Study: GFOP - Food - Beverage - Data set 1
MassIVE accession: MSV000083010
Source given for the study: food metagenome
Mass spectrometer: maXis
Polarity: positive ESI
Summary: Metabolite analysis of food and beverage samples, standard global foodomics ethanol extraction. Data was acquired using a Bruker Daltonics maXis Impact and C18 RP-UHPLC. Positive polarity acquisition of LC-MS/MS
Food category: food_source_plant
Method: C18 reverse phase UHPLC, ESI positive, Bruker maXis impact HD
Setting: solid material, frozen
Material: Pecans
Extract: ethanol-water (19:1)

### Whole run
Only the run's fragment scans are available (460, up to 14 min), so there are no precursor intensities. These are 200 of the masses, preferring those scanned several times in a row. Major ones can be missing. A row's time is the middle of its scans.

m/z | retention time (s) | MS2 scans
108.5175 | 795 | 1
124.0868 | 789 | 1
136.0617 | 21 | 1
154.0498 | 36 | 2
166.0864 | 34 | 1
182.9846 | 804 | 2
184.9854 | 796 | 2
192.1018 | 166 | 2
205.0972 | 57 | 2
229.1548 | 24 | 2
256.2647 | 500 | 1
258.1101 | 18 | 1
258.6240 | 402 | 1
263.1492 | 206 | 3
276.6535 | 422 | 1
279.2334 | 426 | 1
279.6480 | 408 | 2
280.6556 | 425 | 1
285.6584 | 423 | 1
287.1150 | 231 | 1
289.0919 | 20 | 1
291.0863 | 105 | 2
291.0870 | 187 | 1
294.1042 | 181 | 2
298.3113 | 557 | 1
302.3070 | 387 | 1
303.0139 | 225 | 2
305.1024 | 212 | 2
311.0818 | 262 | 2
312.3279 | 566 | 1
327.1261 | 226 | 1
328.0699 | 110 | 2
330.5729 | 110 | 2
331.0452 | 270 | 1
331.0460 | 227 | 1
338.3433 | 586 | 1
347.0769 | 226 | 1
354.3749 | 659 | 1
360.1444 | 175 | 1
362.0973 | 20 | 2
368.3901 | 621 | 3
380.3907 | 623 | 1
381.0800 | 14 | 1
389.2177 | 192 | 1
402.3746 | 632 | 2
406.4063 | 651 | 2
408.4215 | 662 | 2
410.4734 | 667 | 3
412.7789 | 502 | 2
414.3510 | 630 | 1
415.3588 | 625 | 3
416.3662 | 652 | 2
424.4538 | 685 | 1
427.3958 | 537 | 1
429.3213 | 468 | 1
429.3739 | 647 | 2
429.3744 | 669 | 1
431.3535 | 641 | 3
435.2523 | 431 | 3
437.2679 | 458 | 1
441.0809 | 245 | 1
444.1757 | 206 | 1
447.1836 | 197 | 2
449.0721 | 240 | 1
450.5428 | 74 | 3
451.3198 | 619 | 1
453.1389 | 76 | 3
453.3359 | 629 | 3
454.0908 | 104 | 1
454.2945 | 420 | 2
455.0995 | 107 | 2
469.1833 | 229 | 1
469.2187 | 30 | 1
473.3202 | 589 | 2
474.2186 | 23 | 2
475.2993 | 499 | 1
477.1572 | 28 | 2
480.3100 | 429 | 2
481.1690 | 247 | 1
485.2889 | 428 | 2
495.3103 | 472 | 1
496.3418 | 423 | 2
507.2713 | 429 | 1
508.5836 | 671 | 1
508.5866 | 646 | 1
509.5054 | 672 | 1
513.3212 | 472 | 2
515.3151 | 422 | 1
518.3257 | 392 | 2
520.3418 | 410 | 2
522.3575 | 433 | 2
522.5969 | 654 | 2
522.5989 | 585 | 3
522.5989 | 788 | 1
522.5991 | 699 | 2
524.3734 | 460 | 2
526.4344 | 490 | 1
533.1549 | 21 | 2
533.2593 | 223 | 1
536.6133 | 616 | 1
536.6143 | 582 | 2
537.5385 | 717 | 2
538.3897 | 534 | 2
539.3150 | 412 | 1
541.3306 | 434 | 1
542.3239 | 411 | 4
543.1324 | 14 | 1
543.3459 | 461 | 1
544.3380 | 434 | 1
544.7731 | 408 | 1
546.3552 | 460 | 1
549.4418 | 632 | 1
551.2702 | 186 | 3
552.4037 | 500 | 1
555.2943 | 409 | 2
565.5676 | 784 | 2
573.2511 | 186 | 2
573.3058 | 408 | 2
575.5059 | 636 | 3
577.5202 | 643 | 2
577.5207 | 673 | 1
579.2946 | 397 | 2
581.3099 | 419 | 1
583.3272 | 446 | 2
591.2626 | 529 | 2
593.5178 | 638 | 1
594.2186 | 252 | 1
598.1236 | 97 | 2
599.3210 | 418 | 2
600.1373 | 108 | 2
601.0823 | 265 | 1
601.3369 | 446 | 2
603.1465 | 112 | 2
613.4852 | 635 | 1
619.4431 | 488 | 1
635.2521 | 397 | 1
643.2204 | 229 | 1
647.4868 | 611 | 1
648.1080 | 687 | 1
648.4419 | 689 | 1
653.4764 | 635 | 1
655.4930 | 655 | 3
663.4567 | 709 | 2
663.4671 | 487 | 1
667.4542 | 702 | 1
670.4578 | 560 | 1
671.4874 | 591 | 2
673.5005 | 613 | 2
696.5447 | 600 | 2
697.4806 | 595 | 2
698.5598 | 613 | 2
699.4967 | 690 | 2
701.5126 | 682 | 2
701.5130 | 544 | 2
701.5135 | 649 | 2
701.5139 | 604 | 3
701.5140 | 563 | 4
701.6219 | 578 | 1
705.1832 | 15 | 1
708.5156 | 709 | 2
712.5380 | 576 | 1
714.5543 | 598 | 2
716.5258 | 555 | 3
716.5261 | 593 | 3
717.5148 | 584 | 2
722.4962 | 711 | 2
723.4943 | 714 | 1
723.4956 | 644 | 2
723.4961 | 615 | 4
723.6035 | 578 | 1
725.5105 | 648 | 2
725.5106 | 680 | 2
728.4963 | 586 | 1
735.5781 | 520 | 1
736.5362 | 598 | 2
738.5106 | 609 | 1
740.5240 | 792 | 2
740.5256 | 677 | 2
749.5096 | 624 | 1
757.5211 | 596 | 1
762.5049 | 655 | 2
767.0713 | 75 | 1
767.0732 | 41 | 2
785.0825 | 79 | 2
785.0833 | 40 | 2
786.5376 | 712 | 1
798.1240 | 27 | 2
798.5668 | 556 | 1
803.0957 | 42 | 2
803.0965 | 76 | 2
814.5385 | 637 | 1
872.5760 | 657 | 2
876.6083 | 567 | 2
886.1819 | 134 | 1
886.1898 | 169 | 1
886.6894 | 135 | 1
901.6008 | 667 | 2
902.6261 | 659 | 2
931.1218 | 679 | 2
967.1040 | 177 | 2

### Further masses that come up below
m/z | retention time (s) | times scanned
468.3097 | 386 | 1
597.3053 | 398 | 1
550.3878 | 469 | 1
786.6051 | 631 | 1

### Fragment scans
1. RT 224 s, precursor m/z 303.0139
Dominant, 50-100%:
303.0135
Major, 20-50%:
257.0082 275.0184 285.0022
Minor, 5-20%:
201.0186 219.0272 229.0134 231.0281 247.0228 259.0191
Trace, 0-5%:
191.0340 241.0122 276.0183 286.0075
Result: [M+H]+, C14H6O8, O=c1oc2c(O)c(O)cc3c(=O)oc4c(O)c(O)cc1c4c23, Ellagic acid [level 2]. Compound class: Tannins.
Annotated peaks: 303.0135 = C14H7O8+ (precursor); 275.0184 = C13H7O7+ (CO lost); 247.0228 = C12H7O6+ (C2O2 lost); 231.0281 = C12H7O5+ (C2O3 lost)

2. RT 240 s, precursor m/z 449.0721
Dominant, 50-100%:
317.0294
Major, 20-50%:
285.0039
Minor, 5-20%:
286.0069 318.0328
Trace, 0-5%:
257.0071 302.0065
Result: Tentatively COc1c(O)cc2c(=O)oc3c(O)c(OC4OCC(O)C(O)C4O)cc4c(=O)oc1c2c34 or a related isomer (C20H16O12, [M+H]+). Likely class: Tannins.
Structure candidates for C20H16O12 [M+H]+, most likely first: 25% COc1c(O)cc2c(=O)oc3c(O)c(OC4OCC(O)C(O)C4O)cc4c(=O)oc1c2c34; 75% none of these
Annotated peaks: 317.0294 = C15H9O8+

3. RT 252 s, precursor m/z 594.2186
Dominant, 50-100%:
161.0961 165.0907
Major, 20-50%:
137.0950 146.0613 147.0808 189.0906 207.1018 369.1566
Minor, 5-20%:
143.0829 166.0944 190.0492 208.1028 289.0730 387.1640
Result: [M+H]+ of C28H35NO13; probably CC(=CC=CCC(C)C(O)CC(=O)O)C(=O)OCC1OC(OC2(C(=O)O)CC(=O)Nc3ccccc32)C(O)C(O)C1O or a near isomer.
Annotated peaks: 387.1640 = C18H27O9+; 369.1566 = C18H25O8+; 207.1018 = C12H15O3+; 190.0492 = C10H8NO3+; 189.0906 = C12H13O2+; 165.0907 = C10H13O2+; 161.0961 = C11H13O+; 147.0808 = C10H11O+; 146.0613 = C9H8NO+; 137.0950 = C9H13O+

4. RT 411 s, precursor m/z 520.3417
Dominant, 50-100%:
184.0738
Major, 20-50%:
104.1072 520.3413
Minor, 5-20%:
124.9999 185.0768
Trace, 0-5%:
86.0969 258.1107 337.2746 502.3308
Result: [M+H]+ of LPC 18:2, C26H50NO7P (rule-based lipid annotation).
Annotated peaks: 520.3413 = C26H51NO7P+ (precursor); 502.3308 = C26H49NO6P+ (H2O lost); 184.0738 = C5H15NO4P+; 124.9999 = C2H6O4P+; 104.1072 = C5H14NO+

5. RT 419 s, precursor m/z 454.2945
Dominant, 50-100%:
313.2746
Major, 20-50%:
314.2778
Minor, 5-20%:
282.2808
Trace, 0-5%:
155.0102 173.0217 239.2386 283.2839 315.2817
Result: Fragments are those of a lysophosphatidylethanolamine. Mass fits LPE 16:0, C21H44NO7P, as [M+H]+.
Annotated peaks: 313.2746 = C19H37O3+; 282.2808 = C18H36NO+

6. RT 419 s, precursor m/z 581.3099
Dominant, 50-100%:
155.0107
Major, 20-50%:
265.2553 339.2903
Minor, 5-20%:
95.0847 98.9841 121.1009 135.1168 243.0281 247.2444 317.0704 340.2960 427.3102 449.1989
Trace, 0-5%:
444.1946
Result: A weak lead: LPI 18:1, C27H51O12P, [M+H-H2O]+. This scan alone may not settle the call.
Annotated peaks: 339.2903 = C21H39O3+; 155.0107 = C3H8O5P+; 135.1168 = C10H15+; 121.1009 = C9H13+; 98.9841 = H4O4P+; 95.0847 = C7H11+

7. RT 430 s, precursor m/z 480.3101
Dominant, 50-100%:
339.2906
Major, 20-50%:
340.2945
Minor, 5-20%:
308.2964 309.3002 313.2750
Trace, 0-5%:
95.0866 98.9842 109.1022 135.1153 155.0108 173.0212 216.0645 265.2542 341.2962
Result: Level 3: LPE 18:1 | C23H46NO7P | [M+H]+. The chain is known only by its carbons and double bonds.
Annotated peaks: 339.2906 = C21H39O3+; 313.2750 = C19H37O3+; 308.2964 = C20H38NO+

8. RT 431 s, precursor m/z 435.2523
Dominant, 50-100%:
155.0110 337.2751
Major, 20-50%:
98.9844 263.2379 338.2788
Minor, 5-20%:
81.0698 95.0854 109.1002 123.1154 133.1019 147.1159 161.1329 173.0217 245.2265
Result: A weak lead: LPA 18:2, C21H39O7P, [M+H]+.
Annotated peaks: 337.2751 = C21H37O3+ (H3PO4 lost); 263.2379 = C18H31O+; 245.2265 = C18H29+; 173.0217 = C3H10O6P+; 161.1329 = C12H17+; 155.0110 = C3H8O5P+; 147.1159 = C11H15+; 133.1019 = C10H13+; 109.1002 = C8H13+; 98.9844 = H4O4P+; 95.0854 = C7H11+; 81.0698 = C6H9+

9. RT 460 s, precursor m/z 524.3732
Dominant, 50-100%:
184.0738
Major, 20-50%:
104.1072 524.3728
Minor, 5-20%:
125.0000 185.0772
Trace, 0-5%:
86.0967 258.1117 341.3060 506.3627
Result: [M+H]+ of LPC 18:0, C26H54NO7P (rule-based lipid annotation).
Annotated peaks: 524.3728 = C26H55NO7P+ (precursor); 506.3627 = C26H53NO6P+ (H2O lost); 341.3060 = C21H41O3+; 184.0738 = C5H15NO4P+; 125.0000 = C2H6O4P+; 104.1072 = C5H14NO+

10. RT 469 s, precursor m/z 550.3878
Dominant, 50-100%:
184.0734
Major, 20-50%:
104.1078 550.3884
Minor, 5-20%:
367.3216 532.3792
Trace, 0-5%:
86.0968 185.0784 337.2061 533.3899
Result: LPC 20:1, C28H56NO7P, [M+H]+; lysophosphatidylcholine by its class-specific fragments.
Annotated peaks: 550.3884 = C28H57NO7P+ (precursor); 532.3792 = C28H55NO6P+ (H2O lost); 367.3216 = C23H43O3+; 184.0734 = C5H15NO4P+; 104.1078 = C5H14NO+

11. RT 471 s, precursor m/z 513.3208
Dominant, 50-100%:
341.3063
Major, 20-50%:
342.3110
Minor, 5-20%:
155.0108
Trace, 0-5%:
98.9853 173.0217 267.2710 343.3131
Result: Likely the lipid LPG 18:0 (C24H49O9P, [M+H]+).
Annotated peaks: 341.3063 = C21H41O3+; 155.0108 = C3H8O5P+; 98.9853 = H4O4P+

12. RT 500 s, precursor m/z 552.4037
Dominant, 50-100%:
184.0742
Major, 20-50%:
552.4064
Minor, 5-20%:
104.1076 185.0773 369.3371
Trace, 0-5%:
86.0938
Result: LPC 20:0, C28H58NO7P, [M+H]+; lysophosphatidylcholine by its class-specific fragments.
Annotated peaks: 552.4064 = C28H59NO7P+ (precursor); 369.3371 = C23H45O3+; 184.0742 = C5H15NO4P+; 104.1076 = C5H14NO+

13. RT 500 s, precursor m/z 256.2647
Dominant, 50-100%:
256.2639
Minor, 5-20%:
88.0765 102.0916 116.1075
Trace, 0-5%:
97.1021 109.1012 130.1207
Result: [M+H]+ of C16H33NO. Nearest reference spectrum Palmitamide, C(CC)CCCCCCCCCCCCC(N)=O; the fit is partial, so an isomer is as likely. Shorthand FA 16:0 amide. Chain, branch and double-bond positions are not determined. Compound class: Fatty Acyls.
Annotated peaks: 256.2639 = C16H34NO+ (precursor); 116.1075 = C6H14NO+; 109.1012 = C8H13+; 102.0916 = C5H12NO+; 97.1021 = C7H13+; 88.0765 = C4H10NO+

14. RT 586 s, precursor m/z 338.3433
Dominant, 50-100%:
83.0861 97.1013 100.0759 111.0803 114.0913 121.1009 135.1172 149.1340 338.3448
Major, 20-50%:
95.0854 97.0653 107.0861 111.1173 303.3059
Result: [M+H]+ of FA 22:1 amide, C22H43NO; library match, given at the level the spectrum supports. Double-bond position and branching are not determined. Class: fatty acid amide.
Annotated peaks: 338.3448 = C22H44NO+ (precursor); 303.3059 = C22H39+ (H2O + NH3 lost); 135.1172 = C10H15+; 121.1009 = C9H13+; 114.0913 = C6H12NO+; 111.1173 = C8H15+; 111.0803 = C7H11O+; 107.0861 = C8H11+; 100.0759 = C5H10NO+; 97.1013 = C7H13+; 97.0653 = C6H9O+; 95.0854 = C7H11+; 83.0861 = C6H11+

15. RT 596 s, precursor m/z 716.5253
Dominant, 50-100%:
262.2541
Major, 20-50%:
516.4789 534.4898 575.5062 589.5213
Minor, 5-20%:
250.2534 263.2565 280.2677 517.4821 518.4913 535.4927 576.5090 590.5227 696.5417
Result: Lipid: PE 34:2 (C39H74NO8P, [M+H]+).
Annotated peaks: 589.5213 = C38H69O4+; 575.5062 = C37H67O4+; 534.4898 = C34H64NO3+; 518.4913 = C34H64NO2+; 516.4789 = C34H62NO2+; 262.2541 = C18H32N+; 250.2534 = C17H32N+

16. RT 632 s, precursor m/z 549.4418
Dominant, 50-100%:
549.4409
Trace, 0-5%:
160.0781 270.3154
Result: Tentatively N-lignoceroyl-5-hydroxytryptamide, CCCCCCCCCCCCCCCCCCCCCCCC(=O)NCCc1c[nH]c2ccc(O)cc12 or a related isomer (C34H58N2O2, [M+Na]+). Likely class: Indoles and derivatives. This ion alone may not settle the call.
Annotated peaks: 549.4409 = C34H58N2NaO2+ (precursor); 270.3154 = C18H40N+

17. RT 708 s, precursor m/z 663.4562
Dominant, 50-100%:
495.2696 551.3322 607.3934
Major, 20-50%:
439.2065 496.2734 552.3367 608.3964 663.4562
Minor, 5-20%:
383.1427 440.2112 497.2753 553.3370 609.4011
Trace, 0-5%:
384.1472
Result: Level 2: Tris(2,4-di-tert-butylphenyl)phosphate | C42H63O4P | [M+H]+ | CC(C)(C)c1ccc(OP(=O)(Oc2ccc(C(C)(C)C)cc2C(C)(C)C)Oc2ccc(C(C)(C)C)cc2C(C)(C)C)c(C(C)(C)C)c1. Class: Organic acids and derivatives / Organic phosphoric acids and derivatives.
Annotated peaks: 607.3934 = C38H56O4P+ (C4H8 lost); 551.3322 = C34H48O4P+; 495.2696 = C30H40O4P+; 439.2065 = C26H32O4P+; 383.1427 = C22H24O4P+

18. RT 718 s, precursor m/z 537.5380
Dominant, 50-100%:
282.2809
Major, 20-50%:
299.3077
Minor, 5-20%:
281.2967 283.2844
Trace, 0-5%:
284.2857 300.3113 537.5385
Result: Tentatively N-[2-(hexadecanoylamino)ethyl]hexadecanamide, CCCCCCCCCCCCCCCC(=O)NCCNC(=O)CCCCCCCCCCCCCCC or a related isomer (C34H68N2O2, [M+H]+). Likely class: Fatty Acyls.
Annotated peaks: 537.5385 = C34H69N2O2+ (precursor); 299.3077 = C18H39N2O+; 282.2809 = C18H36NO+; 281.2967 = C18H37N2+

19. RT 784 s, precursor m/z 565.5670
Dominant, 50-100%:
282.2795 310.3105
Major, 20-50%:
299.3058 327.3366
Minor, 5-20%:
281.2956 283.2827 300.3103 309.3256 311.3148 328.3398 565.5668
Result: Tentatively N-[2-(hexadecanoylamino)ethyl]octadecanamide, CCCCCCCCCCCCCCCCCC(=O)NCCNC(=O)CCCCCCCCCCCCCCC or a related isomer (C36H72N2O2, [M+H]+). Likely class: Fatty Acyls.
Annotated peaks: 565.5668 = C36H73N2O2+ (precursor); 327.3366 = C20H43N2O+; 310.3105 = C20H40NO+; 309.3256 = C20H41N2+; 299.3058 = C18H39N2O+; 282.2795 = C18H36NO+; 281.2956 = C18H37N2+

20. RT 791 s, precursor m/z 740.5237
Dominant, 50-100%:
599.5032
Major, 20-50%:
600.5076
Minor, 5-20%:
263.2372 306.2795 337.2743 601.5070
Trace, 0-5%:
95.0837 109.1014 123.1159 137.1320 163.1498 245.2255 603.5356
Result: Fragments are those of a phosphatidylethanolamine. Mass fits PE 36:4, C41H74NO8P, as [M+H]+.
Annotated peaks: 599.5032 = C39H67O4+; 337.2743 = C21H37O3+; 306.2795 = C20H36NO+; 263.2372 = C18H31O+

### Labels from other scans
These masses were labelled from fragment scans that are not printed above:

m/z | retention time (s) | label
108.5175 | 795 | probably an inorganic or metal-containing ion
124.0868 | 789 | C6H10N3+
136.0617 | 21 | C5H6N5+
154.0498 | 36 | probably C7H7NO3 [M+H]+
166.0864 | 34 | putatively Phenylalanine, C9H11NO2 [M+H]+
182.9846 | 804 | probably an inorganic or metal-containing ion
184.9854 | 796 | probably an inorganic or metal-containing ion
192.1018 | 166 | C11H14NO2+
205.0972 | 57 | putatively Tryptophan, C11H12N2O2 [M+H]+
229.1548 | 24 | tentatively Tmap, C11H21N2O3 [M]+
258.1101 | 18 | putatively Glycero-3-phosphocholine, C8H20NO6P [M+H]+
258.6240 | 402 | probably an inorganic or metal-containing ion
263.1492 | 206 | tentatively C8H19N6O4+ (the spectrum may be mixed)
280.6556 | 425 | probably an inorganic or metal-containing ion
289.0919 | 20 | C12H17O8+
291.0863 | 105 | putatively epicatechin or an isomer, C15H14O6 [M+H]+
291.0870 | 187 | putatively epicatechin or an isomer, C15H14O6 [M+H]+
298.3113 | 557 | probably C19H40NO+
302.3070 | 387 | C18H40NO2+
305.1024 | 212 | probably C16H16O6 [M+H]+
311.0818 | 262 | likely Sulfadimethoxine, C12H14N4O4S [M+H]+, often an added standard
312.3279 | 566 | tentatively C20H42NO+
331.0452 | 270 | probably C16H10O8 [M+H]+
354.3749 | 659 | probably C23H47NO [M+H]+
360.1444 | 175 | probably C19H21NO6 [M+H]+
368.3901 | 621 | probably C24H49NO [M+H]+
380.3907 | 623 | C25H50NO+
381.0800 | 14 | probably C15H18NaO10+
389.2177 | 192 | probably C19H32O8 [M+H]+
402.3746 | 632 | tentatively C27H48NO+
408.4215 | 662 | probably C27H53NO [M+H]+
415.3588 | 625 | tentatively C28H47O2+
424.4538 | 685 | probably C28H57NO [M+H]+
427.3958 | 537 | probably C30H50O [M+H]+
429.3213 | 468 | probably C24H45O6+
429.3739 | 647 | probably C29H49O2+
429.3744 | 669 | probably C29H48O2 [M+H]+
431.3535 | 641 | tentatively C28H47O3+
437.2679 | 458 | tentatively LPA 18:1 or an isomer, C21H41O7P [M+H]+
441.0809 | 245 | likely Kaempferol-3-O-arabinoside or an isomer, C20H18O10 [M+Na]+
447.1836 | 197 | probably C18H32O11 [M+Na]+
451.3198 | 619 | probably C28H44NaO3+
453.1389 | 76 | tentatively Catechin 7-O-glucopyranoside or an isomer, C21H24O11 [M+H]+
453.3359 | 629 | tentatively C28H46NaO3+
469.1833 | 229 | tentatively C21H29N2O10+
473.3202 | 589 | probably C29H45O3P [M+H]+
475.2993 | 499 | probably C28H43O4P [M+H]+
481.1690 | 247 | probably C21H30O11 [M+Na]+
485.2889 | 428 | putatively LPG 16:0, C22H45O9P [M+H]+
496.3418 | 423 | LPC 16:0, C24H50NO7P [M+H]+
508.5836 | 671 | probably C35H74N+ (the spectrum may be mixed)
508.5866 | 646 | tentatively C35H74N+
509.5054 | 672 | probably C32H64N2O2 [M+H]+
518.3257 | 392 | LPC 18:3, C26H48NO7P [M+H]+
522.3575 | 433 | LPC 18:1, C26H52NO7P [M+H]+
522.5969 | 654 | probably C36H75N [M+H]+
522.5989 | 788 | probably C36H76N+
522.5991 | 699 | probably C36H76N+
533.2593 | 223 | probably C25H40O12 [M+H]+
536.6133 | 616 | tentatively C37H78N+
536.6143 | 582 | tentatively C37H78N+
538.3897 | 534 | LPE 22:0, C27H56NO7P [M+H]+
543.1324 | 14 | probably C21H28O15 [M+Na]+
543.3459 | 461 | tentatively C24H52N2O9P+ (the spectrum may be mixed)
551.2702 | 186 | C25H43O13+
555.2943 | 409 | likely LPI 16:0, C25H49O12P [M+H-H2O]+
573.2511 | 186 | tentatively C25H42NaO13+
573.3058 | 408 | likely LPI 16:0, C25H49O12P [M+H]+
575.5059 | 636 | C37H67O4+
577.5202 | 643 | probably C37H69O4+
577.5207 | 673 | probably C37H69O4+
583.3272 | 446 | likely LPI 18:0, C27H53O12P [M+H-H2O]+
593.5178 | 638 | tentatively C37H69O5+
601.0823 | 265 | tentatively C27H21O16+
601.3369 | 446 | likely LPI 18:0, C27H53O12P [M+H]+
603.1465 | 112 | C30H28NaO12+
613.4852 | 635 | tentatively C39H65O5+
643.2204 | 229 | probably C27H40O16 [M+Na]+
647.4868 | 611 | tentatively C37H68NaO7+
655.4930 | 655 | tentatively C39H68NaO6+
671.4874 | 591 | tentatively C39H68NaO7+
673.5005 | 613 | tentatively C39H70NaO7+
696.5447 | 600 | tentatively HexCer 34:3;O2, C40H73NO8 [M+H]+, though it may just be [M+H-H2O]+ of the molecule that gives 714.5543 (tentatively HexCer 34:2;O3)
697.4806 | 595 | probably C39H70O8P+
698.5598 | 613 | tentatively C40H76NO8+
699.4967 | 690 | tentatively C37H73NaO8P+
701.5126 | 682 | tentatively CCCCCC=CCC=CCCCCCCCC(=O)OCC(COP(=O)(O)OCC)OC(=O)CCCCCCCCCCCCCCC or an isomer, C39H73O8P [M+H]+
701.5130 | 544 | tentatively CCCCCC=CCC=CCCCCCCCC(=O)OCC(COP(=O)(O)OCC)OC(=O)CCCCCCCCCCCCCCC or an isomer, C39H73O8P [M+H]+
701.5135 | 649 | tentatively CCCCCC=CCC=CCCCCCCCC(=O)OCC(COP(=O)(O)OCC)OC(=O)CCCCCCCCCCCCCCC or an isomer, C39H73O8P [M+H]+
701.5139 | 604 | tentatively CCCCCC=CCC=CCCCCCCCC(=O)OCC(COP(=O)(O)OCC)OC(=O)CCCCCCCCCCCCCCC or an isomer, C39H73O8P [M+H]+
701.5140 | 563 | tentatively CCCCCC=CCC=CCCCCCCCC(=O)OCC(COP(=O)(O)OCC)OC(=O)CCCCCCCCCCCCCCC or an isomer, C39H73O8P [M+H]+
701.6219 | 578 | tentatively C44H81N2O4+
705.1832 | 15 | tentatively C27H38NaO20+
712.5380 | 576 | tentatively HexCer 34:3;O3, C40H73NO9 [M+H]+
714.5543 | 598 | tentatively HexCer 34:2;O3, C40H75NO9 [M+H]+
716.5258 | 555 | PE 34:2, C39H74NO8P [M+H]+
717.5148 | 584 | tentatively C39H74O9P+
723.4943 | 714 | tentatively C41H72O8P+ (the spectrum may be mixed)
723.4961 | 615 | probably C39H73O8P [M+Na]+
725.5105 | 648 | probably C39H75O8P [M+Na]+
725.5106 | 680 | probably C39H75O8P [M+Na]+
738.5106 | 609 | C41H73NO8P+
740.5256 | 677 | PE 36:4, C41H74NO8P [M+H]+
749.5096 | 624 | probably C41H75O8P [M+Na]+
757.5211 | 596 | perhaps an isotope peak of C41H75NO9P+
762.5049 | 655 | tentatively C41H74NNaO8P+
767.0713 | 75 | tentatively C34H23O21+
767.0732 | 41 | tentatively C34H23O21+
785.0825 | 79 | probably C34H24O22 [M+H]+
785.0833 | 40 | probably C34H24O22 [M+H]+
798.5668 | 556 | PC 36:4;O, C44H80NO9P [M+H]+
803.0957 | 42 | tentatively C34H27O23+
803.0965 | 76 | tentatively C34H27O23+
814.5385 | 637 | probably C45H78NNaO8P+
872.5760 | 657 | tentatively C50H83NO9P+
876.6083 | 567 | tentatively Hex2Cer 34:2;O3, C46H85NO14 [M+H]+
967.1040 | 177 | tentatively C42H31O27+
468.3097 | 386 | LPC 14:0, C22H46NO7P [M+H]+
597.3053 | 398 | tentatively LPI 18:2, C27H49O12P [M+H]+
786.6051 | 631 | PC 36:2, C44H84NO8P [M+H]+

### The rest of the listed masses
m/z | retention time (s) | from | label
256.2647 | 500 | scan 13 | tentatively Palmitamide or an isomer, C16H33NO [M+H]+, usually a lab contaminant
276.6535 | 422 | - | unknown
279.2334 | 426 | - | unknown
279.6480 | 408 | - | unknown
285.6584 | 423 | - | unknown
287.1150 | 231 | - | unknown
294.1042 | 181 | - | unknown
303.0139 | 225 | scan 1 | putatively Ellagic acid, C14H6O8 [M+H]+
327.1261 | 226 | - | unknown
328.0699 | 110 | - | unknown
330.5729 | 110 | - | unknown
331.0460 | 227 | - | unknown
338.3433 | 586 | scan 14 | putatively FA 22:1 amide, C22H43NO [M+H]+, usually a lab contaminant
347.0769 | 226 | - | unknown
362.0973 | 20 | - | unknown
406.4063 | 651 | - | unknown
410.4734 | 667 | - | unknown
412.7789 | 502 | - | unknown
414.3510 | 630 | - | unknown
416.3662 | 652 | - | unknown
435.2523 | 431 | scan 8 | tentatively LPA 18:2, C21H39O7P [M+H]+
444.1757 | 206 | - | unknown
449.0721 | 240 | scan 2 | tentatively COc1c(O)cc2c(=O)oc3c(O)c(OC4OCC(O)C(O)C4O)cc4c(=O)oc1c2c34 or an isomer, C20H16O12 [M+H]+
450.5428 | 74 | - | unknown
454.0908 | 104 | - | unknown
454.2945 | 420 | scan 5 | LPE 16:0, C21H44NO7P [M+H]+
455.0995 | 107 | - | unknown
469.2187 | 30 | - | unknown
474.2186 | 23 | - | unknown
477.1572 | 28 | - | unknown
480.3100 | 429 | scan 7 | LPE 18:1, C23H46NO7P [M+H]+
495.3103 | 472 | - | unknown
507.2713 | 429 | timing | probably [M+Na]+ of the molecule that gives 485.2889 (putatively LPG 16:0)
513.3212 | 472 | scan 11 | likely LPG 18:0, C24H49O9P [M+H]+
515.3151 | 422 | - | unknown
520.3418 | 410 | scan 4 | LPC 18:2, C26H50NO7P [M+H]+
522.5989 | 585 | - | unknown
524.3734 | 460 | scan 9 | LPC 18:0, C26H54NO7P [M+H]+
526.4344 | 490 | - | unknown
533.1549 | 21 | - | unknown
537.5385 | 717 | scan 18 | tentatively N-[2-(hexadecanoylamino)ethyl]hexadecanamide or an isomer, C34H68N2O2 [M+H]+, usually a lab contaminant
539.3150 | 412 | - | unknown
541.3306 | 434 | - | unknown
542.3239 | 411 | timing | probably [M+Na]+ of the molecule that gives 520.3418 (LPC 18:2)
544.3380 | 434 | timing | probably [M+Na]+ of the molecule that gives 522.3575 (LPC 18:1)
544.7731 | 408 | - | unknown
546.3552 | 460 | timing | probably [M+Na]+ of the molecule that gives 524.3734 (LPC 18:0)
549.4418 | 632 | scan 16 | tentatively N-lignoceroyl-5-hydroxytryptamide or an isomer, C34H58N2O2 [M+Na]+
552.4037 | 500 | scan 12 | LPC 20:0, C28H58NO7P [M+H]+
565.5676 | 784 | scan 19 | tentatively N-[2-(hexadecanoylamino)ethyl]octadecanamide or an isomer, C36H72N2O2 [M+H]+, usually a lab contaminant
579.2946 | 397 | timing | probably [M+H-H2O]+ of the molecule that gives 597.3053 (tentatively LPI 18:2)
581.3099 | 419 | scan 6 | tentatively LPI 18:1, C27H51O12P [M+H-H2O]+
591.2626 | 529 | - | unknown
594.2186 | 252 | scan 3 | likely CC(=CC=CCC(C)C(O)CC(=O)O)C(=O)OCC1OC(OC2(C(=O)O)CC(=O)Nc3ccccc32)C(O)C(O)C1O or an isomer, C28H35NO13 [M+H]+
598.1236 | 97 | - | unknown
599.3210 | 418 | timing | probably [M+H]+ of the molecule that gives 581.3099 (tentatively LPI 18:1)
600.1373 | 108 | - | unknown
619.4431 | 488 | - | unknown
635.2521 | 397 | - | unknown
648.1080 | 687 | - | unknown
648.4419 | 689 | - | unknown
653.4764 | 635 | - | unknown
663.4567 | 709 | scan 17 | putatively Tris(2,4-di-tert-butylphenyl)phosphate, C42H63O4P [M+H]+, usually a lab contaminant
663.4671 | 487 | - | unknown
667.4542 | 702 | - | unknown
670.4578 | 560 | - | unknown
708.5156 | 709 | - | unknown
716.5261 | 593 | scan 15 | PE 34:2, C39H74NO8P [M+H]+
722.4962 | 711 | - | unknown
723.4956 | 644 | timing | probably [M+Na]+ of the molecule that gives 701.5135 (C39H73O8P)
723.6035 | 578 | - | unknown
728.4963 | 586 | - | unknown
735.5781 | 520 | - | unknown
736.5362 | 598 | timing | probably [M+Na]+ of the molecule that gives 714.5543 (tentatively HexCer 34:2;O3)
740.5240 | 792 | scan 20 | PE 36:4, C41H74NO8P [M+H]+
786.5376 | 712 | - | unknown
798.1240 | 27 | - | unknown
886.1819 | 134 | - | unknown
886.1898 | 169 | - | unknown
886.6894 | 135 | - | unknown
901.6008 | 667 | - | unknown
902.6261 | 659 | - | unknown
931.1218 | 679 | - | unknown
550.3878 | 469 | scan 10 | LPC 20:1, C28H56NO7P [M+H]+

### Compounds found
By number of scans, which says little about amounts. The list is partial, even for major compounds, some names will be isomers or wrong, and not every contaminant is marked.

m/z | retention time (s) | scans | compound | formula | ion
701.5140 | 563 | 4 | tentatively CCCCCC=CCC=CCCCCCCCC(=O)OCC(COP(=O)(O)OCC)OC(=O)CCCCCCCCCCCCCCC or an isomer | C39H73O8P | [M+H]+
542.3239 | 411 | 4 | LPC 18:2 | C26H50NO7P | probably [M+Na]+
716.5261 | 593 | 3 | PE 34:2 | C39H74NO8P | [M+H]+
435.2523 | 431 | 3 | tentatively LPA 18:2 | C21H39O7P | [M+H]+
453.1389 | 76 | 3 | tentatively Catechin 7-O-glucopyranoside or an isomer | C21H24O11 | [M+H]+
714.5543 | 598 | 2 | tentatively HexCer 34:2;O3 | C40H75NO9 | [M+H]+
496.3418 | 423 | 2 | LPC 16:0 | C24H50NO7P | [M+H]+
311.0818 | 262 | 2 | likely Sulfadimethoxine, often an added standard | C12H14N4O4S | [M+H]+
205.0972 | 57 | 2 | putatively Tryptophan | C11H12N2O2 | [M+H]+
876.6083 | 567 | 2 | tentatively Hex2Cer 34:2;O3 | C46H85NO14 | [M+H]+
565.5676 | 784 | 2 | tentatively N-[2-(hexadecanoylamino)ethyl]octadecanamide or an isomer, usually a lab contaminant | C36H72N2O2 | [M+H]+
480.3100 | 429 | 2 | LPE 18:1 | C23H46NO7P | [M+H]+
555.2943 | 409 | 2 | likely LPI 16:0 | C25H49O12P | [M+H-H2O]+
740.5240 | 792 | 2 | PE 36:4 | C41H74NO8P | [M+H]+
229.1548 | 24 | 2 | tentatively Tmap | C11H21N2O3 | [M]+
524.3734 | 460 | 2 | LPC 18:0 | C26H54NO7P | [M+H]+
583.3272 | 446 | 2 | likely LPI 18:0 | C27H53O12P | [M+H-H2O]+
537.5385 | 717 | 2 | tentatively N-[2-(hexadecanoylamino)ethyl]hexadecanamide or an isomer, usually a lab contaminant | C34H68N2O2 | [M+H]+
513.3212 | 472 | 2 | likely LPG 18:0 | C24H49O9P | [M+H]+
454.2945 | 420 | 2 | LPE 16:0 | C21H44NO7P | [M+H]+
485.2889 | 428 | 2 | putatively LPG 16:0 | C22H45O9P | [M+H]+
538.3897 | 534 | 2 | LPE 22:0 | C27H56NO7P | [M+H]+
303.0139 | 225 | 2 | putatively Ellagic acid | C14H6O8 | [M+H]+
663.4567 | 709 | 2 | putatively Tris(2,4-di-tert-butylphenyl)phosphate, usually a lab contaminant | C42H63O4P | [M+H]+
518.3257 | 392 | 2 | LPC 18:3 | C26H48NO7P | [M+H]+
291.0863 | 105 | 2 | putatively epicatechin or an isomer | C15H14O6 | [M+H]+
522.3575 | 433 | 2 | LPC 18:1 | C26H52NO7P | [M+H]+
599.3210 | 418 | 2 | tentatively LPI 18:1 | C27H51O12P | probably [M+H]+
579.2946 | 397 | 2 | tentatively LPI 18:2 | C27H49O12P | probably [M+H-H2O]+
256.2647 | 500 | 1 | tentatively Palmitamide or an isomer, usually a lab contaminant | C16H33NO | [M+H]+
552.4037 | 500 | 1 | LPC 20:0 | C28H58NO7P | [M+H]+
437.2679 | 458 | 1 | tentatively LPA 18:1 or an isomer | C21H41O7P | [M+H]+
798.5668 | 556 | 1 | PC 36:4;O | C44H80NO9P | [M+H]+
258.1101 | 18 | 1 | putatively Glycero-3-phosphocholine | C8H20NO6P | [M+H]+
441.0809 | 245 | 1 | likely Kaempferol-3-O-arabinoside or an isomer | C20H18O10 | [M+Na]+
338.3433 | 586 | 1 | putatively FA 22:1 amide, usually a lab contaminant | C22H43NO | [M+H]+
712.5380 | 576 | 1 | tentatively HexCer 34:3;O3 | C40H73NO9 | [M+H]+
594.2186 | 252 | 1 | likely CC(=CC=CCC(C)C(O)CC(=O)O)C(=O)OCC1OC(OC2(C(=O)O)CC(=O)Nc3ccccc32)C(O)C(O)C1O or an isomer | C28H35NO13 | [M+H]+
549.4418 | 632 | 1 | tentatively N-lignoceroyl-5-hydroxytryptamide or an isomer | C34H58N2O2 | [M+Na]+
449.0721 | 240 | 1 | tentatively COc1c(O)cc2c(=O)oc3c(O)c(OC4OCC(O)C(O)C4O)cc4c(=O)oc1c2c34 or an isomer | C20H16O12 | [M+H]+
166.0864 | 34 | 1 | putatively Phenylalanine | C9H11NO2 | [M+H]+
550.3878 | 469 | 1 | LPC 20:1 | C28H56NO7P | [M+H]+
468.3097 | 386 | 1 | LPC 14:0 | C22H46NO7P | [M+H]+
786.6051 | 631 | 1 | PC 36:2 | C44H84NO8P | [M+H]+